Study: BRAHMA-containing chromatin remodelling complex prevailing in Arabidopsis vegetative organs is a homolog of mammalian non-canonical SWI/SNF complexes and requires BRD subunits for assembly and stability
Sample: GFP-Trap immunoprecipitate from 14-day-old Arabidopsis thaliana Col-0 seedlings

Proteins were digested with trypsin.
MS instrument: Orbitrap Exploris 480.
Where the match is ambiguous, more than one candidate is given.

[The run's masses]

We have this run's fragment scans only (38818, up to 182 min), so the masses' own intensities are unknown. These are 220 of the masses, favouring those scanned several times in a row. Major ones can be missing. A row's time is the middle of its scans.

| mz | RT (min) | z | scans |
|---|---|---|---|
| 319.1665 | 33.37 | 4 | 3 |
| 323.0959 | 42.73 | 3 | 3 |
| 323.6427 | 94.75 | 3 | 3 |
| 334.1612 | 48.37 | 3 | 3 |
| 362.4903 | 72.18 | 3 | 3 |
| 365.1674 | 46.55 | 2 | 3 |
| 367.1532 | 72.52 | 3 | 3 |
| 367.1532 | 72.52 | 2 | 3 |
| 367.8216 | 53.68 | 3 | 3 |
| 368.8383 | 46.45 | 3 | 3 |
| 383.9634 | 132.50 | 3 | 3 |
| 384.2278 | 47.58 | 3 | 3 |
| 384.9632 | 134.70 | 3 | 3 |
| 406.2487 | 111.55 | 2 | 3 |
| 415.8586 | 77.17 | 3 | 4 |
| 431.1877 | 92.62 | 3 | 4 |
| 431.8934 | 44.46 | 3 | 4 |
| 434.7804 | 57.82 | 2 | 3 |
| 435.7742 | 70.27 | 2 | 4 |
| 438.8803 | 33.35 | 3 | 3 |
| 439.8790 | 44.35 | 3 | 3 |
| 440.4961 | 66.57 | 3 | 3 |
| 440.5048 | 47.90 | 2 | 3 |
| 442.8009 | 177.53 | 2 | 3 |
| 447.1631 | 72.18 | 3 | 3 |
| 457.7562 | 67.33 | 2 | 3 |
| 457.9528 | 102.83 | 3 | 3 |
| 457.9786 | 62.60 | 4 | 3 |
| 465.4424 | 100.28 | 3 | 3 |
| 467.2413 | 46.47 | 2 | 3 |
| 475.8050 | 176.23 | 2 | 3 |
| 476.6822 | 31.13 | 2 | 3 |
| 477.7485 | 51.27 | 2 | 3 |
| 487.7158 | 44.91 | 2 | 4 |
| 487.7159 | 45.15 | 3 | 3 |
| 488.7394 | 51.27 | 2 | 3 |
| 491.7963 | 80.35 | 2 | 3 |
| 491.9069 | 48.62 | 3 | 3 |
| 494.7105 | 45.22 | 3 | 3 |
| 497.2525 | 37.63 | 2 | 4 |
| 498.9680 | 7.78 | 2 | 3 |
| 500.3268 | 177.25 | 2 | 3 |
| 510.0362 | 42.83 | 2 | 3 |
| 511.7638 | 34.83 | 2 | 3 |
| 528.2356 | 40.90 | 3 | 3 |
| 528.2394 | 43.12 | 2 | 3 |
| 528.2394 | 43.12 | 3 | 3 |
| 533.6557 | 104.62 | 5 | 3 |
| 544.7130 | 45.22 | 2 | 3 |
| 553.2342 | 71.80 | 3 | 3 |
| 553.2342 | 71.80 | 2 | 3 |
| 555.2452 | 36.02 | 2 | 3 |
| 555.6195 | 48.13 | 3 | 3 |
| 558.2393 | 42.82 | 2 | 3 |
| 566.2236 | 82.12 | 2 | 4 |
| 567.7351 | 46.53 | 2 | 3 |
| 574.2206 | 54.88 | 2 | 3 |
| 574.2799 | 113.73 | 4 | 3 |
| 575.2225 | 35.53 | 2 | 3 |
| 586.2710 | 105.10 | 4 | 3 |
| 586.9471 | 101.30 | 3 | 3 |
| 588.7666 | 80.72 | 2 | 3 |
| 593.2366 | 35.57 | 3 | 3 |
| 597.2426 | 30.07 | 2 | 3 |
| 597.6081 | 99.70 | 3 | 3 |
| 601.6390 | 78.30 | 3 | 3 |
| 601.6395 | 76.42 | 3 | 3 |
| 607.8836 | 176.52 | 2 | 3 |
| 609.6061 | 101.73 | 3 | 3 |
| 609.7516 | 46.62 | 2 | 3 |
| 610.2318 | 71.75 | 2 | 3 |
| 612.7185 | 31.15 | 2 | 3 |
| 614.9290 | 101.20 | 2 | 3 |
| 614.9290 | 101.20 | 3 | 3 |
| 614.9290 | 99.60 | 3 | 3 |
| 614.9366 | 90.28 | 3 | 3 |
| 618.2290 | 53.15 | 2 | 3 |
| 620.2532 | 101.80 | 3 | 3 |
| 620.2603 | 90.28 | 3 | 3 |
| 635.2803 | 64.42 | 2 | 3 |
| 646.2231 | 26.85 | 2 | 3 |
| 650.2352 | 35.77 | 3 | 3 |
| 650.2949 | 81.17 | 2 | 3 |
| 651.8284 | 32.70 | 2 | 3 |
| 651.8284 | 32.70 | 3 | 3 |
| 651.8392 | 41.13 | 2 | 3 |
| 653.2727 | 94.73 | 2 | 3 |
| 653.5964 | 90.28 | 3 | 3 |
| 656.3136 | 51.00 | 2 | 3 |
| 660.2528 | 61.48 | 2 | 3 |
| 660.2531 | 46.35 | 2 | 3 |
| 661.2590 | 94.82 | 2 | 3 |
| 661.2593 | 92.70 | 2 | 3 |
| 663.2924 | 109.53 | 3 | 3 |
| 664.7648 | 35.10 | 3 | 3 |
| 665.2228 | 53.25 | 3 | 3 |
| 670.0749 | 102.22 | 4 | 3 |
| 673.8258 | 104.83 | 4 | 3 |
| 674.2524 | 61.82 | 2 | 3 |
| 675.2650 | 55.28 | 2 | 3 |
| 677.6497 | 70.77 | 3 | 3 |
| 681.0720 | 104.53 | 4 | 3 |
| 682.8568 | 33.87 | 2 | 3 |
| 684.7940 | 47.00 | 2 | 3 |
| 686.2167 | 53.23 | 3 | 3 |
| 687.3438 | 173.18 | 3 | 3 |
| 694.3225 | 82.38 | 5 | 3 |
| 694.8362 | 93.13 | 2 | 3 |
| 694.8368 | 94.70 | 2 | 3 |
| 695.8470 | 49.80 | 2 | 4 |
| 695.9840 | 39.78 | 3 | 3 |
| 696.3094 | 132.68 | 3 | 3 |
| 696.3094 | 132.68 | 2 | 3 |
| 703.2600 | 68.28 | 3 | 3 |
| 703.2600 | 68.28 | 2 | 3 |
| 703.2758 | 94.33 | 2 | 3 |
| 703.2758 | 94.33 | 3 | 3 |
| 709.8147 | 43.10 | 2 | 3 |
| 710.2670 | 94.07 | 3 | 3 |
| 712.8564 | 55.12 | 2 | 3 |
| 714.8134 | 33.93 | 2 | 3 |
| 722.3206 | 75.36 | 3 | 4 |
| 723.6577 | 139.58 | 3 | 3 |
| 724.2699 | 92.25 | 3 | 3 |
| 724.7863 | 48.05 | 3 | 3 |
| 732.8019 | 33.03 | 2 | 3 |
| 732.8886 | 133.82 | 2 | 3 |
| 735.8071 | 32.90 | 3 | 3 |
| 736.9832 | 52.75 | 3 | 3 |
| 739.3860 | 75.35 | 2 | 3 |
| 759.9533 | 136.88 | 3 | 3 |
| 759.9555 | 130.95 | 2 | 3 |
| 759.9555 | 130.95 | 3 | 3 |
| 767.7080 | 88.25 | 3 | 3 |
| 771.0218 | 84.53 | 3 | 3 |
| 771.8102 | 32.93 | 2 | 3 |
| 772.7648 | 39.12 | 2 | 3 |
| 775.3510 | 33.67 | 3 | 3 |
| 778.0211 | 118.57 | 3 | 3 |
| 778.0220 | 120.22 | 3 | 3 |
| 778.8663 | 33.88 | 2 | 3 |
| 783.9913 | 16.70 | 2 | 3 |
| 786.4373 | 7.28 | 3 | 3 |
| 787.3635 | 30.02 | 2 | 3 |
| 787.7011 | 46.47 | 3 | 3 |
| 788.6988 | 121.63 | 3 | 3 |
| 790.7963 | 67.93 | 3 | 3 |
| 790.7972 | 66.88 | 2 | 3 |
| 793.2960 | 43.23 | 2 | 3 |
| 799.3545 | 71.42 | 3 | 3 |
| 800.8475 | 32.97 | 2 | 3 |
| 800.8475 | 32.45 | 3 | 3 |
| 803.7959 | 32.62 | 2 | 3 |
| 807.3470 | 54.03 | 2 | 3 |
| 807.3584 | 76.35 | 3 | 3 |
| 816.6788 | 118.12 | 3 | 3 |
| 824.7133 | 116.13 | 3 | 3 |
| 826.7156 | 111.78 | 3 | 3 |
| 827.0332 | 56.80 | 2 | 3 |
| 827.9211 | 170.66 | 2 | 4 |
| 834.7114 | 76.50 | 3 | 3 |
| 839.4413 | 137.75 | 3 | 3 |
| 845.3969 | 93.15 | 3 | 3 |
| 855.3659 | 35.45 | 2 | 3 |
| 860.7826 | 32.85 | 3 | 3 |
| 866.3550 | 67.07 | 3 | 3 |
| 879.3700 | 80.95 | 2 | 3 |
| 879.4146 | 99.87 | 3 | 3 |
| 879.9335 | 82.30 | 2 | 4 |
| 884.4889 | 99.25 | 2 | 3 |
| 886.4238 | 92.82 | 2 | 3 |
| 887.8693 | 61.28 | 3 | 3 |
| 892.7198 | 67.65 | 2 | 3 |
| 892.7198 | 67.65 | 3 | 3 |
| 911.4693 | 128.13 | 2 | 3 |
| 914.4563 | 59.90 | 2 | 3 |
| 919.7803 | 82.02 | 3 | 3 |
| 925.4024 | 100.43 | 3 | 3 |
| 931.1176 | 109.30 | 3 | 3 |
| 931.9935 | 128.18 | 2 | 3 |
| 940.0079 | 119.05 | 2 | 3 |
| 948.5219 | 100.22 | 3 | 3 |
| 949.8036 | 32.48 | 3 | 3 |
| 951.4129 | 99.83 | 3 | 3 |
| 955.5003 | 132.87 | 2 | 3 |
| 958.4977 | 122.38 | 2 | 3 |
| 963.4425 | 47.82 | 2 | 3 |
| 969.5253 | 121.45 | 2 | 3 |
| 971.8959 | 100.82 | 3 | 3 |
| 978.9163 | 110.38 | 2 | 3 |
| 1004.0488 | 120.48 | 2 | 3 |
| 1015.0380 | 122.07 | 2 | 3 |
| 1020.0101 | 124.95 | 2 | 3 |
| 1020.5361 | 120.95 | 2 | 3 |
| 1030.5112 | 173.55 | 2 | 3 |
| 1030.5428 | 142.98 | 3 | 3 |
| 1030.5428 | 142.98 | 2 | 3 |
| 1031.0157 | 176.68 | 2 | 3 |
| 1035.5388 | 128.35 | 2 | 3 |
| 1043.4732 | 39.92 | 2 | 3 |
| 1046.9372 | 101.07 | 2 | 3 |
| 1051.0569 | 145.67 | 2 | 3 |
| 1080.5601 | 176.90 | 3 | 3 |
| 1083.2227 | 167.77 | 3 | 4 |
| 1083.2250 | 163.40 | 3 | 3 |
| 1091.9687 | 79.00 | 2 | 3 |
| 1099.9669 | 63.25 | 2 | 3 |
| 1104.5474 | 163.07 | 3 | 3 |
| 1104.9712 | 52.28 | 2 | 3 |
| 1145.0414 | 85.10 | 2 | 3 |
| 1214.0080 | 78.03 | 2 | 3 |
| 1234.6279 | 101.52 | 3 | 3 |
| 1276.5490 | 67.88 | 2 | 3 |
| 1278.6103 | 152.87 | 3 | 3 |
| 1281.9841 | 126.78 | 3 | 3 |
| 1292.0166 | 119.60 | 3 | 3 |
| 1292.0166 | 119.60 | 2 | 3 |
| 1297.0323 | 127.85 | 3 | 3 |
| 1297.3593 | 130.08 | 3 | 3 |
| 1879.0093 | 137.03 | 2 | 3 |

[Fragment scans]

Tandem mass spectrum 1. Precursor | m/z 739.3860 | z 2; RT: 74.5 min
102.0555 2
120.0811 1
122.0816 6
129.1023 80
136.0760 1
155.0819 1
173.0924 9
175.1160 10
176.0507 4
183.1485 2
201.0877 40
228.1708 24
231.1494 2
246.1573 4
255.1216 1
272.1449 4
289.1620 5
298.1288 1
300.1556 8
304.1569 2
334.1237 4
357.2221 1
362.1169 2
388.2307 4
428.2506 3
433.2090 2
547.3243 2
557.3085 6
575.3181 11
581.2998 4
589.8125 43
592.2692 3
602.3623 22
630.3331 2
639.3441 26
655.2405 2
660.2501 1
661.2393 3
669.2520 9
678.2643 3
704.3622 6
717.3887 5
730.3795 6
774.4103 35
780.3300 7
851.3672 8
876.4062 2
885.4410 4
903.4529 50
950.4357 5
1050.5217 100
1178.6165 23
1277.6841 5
Annotated peaks: y2 289.1620, y3 388.2307, y5 602.3623, y6 717.3887, y7 774.4103, y8 903.4529, y9 1050.5217, y10 1178.6165, y10²⁺ 589.8125, y11 1277.6841, y11²⁺ 639.3441, b2 201.0877, b3 300.1556, b4 428.2506, b5 575.3181, b6 704.3622, b8 876.4062, y8-H2O 885.4410, y10-NH3²⁺ 581.2998, b5-H2O 557.3085, a2 173.0924, a5 547.3243, prec-H2O²⁺ 730.3795, VK internal 228.1708, Imm-E 102.0555, Imm-F 120.0811
Interpretation: AEVKFEGDTLVNR
Conf.: 0.99
From: Green fluorescent protein (GFP, P42212, Aequorea victoria)

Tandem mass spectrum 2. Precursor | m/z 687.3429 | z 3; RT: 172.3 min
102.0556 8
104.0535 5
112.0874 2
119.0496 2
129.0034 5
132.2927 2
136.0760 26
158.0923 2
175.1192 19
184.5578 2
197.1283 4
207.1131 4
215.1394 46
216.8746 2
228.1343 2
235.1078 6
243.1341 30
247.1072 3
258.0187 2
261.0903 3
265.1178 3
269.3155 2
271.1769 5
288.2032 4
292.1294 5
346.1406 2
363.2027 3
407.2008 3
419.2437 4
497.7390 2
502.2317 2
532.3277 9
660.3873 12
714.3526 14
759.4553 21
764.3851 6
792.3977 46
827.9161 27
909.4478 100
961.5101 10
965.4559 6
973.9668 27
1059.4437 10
Annotated peaks: y1 175.1192, y2 288.2032, y3 419.2437, y4 532.3277, y5 660.3873, y6 759.4553, y8 961.5101, y12²⁺ 714.3526, y14²⁺ 792.3977, y15²⁺ 827.9161, y16²⁺ 909.4478, y17²⁺ 973.9668, b2 243.1341, y1-NH3 158.0923, y2-NH3 271.1769, y17-NH3²⁺ 965.4559, a2 215.1394, YA-CO internal 207.1131, VQ internal 228.1343, YA internal 235.1078, E[+21.9819]L-H2O internal 247.1072, E[+21.9819]L internal 265.1178, YAG internal 292.1294, Imm-E 102.0556, Imm-M 104.0535, Imm-R-NH3 112.0874, Imm-Y 136.0760
Interpretation: LEYAGVMELASDVQLMLR with a sodium ion in place of a proton (+21.982 Da); the site is not settled
Conf.: 0.90
From: ATP-dependent helicase BRM (BRM, Q6EVK6)

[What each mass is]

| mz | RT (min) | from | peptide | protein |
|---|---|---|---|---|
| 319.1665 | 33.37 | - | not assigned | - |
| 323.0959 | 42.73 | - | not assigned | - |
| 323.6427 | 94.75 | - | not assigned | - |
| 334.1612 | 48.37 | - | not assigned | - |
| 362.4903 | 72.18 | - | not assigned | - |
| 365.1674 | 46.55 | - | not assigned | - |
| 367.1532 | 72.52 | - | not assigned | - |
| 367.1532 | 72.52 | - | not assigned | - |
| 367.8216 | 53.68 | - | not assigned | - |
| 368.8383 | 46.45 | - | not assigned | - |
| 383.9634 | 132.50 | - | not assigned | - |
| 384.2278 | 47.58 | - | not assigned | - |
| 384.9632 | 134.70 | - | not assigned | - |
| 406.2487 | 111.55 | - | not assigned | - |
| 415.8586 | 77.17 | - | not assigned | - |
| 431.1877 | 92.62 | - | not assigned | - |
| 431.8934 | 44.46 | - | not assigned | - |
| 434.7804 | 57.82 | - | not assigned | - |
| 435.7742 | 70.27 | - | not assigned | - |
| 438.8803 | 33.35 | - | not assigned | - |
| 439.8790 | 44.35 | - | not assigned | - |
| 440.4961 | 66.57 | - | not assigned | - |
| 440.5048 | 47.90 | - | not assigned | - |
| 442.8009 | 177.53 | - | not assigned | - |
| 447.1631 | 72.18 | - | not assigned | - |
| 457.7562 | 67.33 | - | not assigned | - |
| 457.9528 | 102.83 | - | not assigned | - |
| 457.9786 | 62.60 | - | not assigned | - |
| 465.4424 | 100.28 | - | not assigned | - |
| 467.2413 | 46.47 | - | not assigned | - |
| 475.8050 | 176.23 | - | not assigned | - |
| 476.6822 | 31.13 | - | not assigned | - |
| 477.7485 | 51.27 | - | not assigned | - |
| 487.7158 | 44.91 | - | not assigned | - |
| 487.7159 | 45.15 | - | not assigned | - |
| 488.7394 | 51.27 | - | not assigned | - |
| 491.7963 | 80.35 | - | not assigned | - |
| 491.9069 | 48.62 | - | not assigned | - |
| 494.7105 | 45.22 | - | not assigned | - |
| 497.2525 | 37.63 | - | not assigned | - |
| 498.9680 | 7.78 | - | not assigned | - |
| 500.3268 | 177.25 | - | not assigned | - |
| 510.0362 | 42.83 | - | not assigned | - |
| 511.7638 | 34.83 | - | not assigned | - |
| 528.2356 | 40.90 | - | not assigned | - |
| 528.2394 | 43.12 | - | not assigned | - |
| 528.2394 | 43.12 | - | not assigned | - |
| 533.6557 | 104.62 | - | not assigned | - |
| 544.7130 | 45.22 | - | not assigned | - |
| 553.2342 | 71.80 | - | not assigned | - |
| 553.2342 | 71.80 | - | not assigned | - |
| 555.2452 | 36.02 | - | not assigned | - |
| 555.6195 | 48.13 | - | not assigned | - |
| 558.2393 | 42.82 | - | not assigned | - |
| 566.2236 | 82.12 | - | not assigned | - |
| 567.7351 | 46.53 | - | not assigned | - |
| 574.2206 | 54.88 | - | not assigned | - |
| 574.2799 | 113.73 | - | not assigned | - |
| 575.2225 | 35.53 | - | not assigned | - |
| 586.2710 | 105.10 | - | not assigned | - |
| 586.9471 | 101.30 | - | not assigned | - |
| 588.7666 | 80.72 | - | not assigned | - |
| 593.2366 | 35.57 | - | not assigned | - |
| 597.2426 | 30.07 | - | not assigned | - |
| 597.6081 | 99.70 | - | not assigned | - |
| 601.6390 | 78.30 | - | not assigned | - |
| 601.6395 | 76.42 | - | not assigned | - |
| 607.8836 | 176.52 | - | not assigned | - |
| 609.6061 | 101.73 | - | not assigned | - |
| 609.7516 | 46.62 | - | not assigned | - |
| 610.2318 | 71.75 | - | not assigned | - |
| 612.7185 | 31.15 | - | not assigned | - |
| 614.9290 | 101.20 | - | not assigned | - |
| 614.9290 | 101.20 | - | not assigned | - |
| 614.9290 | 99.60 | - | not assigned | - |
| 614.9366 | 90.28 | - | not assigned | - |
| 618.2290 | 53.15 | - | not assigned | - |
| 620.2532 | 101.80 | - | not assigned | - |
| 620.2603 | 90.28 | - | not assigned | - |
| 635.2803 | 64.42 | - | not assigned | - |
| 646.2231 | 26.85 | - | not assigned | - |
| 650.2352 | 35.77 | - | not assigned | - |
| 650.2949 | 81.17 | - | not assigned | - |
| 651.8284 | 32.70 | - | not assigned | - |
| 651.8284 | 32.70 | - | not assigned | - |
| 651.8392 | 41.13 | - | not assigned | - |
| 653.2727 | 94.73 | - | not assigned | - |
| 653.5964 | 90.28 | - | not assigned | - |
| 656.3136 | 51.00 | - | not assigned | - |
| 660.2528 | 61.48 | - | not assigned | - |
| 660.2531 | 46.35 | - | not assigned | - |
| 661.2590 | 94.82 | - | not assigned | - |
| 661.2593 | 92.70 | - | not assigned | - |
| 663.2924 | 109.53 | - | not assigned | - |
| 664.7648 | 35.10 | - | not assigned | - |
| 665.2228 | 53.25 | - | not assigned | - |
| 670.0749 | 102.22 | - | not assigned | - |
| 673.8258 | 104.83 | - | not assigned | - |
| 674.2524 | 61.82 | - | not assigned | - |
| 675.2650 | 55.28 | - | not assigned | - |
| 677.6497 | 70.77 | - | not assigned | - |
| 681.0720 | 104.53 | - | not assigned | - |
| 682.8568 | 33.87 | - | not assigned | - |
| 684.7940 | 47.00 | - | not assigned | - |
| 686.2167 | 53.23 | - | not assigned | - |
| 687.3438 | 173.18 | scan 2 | LEYAGVMELASDVQLMLR plus a sodium ion in place of a proton (+21.982 Da), site not determined | BRM |
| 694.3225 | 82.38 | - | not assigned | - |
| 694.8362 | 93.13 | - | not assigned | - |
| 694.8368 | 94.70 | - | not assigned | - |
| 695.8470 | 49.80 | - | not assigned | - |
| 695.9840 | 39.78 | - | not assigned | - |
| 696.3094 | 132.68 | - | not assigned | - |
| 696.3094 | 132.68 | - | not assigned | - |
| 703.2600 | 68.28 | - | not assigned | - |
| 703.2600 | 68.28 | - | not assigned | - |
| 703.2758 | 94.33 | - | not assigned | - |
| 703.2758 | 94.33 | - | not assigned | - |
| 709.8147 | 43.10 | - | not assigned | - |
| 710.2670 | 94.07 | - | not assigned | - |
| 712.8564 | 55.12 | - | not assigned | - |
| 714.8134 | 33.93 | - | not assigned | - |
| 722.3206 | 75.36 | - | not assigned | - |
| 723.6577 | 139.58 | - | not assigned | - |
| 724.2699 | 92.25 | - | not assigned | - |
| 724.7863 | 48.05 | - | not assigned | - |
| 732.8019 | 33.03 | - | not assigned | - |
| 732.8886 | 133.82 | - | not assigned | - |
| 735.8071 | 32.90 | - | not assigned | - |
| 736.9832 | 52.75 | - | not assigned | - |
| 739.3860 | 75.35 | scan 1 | AEVKFEGDTLVNR | GFP |
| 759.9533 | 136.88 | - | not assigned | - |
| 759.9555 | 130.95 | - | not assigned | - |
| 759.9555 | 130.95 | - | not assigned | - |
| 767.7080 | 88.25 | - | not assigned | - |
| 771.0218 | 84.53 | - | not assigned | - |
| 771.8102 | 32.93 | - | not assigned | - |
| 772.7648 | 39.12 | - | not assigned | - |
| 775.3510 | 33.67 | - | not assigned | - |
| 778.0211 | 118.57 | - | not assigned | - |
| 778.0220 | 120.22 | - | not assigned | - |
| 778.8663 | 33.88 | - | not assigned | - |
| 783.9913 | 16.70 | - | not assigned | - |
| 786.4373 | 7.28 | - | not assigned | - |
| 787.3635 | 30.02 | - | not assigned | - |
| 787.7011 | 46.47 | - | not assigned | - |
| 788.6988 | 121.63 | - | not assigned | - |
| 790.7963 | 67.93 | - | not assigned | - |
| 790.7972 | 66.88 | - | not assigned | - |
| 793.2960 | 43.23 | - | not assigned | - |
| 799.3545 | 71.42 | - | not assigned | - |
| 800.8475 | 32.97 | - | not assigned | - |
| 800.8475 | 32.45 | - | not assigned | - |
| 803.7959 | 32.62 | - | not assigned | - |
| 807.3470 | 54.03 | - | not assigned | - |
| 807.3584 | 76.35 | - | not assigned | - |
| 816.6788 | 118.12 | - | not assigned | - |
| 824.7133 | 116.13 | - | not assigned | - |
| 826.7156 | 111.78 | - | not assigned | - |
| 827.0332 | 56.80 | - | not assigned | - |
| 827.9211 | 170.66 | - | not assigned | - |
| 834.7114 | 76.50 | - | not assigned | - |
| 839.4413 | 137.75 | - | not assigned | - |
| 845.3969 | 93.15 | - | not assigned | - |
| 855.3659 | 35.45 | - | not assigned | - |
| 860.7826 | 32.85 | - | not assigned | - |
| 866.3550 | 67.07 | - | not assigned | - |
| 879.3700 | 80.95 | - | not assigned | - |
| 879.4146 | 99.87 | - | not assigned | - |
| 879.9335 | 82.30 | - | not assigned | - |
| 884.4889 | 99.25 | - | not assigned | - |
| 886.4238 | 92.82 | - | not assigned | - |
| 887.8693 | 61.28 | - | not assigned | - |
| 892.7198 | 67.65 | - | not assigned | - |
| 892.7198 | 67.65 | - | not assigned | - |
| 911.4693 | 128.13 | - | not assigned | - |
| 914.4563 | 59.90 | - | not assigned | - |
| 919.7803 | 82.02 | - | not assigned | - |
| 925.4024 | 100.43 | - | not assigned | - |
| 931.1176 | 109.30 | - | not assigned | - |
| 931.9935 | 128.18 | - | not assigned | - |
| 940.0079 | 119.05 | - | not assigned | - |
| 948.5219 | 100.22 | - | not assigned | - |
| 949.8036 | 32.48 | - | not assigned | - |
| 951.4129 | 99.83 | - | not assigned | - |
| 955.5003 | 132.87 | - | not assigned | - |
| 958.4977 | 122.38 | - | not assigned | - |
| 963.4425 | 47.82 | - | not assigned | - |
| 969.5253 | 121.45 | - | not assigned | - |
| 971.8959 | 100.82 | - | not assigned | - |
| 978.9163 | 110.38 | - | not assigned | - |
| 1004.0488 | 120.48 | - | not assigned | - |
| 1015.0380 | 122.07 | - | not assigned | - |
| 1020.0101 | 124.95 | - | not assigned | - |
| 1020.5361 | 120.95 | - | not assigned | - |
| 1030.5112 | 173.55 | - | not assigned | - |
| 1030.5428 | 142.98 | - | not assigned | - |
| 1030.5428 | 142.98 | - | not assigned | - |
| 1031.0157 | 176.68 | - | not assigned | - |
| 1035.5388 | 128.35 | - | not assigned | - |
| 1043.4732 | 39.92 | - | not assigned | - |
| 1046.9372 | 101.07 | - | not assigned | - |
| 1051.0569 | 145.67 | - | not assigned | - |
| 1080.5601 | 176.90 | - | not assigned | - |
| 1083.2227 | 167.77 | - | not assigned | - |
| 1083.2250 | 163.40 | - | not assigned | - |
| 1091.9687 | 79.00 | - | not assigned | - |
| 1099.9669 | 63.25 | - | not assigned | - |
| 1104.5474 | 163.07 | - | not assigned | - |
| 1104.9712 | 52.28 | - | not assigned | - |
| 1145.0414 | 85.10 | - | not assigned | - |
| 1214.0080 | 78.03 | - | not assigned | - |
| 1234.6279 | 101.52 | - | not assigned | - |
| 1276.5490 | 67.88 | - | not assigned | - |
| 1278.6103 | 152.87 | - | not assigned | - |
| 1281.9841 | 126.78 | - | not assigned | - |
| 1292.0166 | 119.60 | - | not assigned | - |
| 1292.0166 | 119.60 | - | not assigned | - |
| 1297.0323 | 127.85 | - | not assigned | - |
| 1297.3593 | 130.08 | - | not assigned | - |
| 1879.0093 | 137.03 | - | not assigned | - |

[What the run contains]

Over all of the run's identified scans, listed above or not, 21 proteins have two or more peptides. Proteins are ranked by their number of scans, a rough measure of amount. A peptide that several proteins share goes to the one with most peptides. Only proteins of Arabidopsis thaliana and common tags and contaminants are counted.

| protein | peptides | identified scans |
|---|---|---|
| ATP-dependent helicase BRM (BRM, Q6EVK6) | 154 | 311 |
| Trypsin (P00761, Sus scrofa), a common contaminant | 22 | 77 |
| Green fluorescent protein (GFP, P42212, Aequorea victoria) | 15 | 30 |
| Bromo domain-containing protein (C24_LOCUS2110, A0A5S9VDK4) | 16 | 18 |
| SWI/SNF complex subunit SWI3C (SWI3C, Q9XI07) | 14 | 17 |
| Actin-related protein 7 (ARP7, Q8L4Y5) | 7 | 15 |
| Glutamine-rich protein (At5g17510, Q9LF51) | 10 | 13 |
| SWI/SNF complex component SNF12 homolog (At5g14170, Q9FMT4) | 7 | 10 |
| Actin-related protein 4 (ARP4, Q84M92) | 6 | 8 |
| hypothetical protein (AT9943_LOCUS22208, A0A7G2FGY0) | 7 | 7 |
| Histone deacetylase 14, chloroplastic (HDA14, Q941D6) | 5 | 6 |
| At5g55210 (MCO15.16, Q9FLP2) | 5 | 5 |
| Subtilisin-like protease SBT1.6 (SBT1.6, O49607) | 4 | 5 |
| Ribulose bisphosphate carboxylase/oxygenase activase, chloroplastic (RCA, P10896) | 3 | 3 |
| Histone H4 (At1g07660, P59259) | 2 | 3 |
| Elongation factor 1-alpha 1 (A1, P0DH99) | 2 | 2 |
| Heat shock 70 kDa protein BIP1 (BIP1, Q9LKR3) (or a close relative) | 2 | 2 |
| Keratin, type I cytoskeletal 9 (KRT9, P35527, Homo sapiens), a common contaminant | 2 | 2 |
| Keratin, type II cytoskeletal 1 (KRT1, P04264, Homo sapiens), a common contaminant | 2 | 2 |
| hypothetical protein (AT9943_LOCUS9995, A0A7G2EKT6) | 2 | 2 |
| Bromo domain-containing protein (C24_LOCUS6561, A0A5S9WUW6) | 2 | 2 |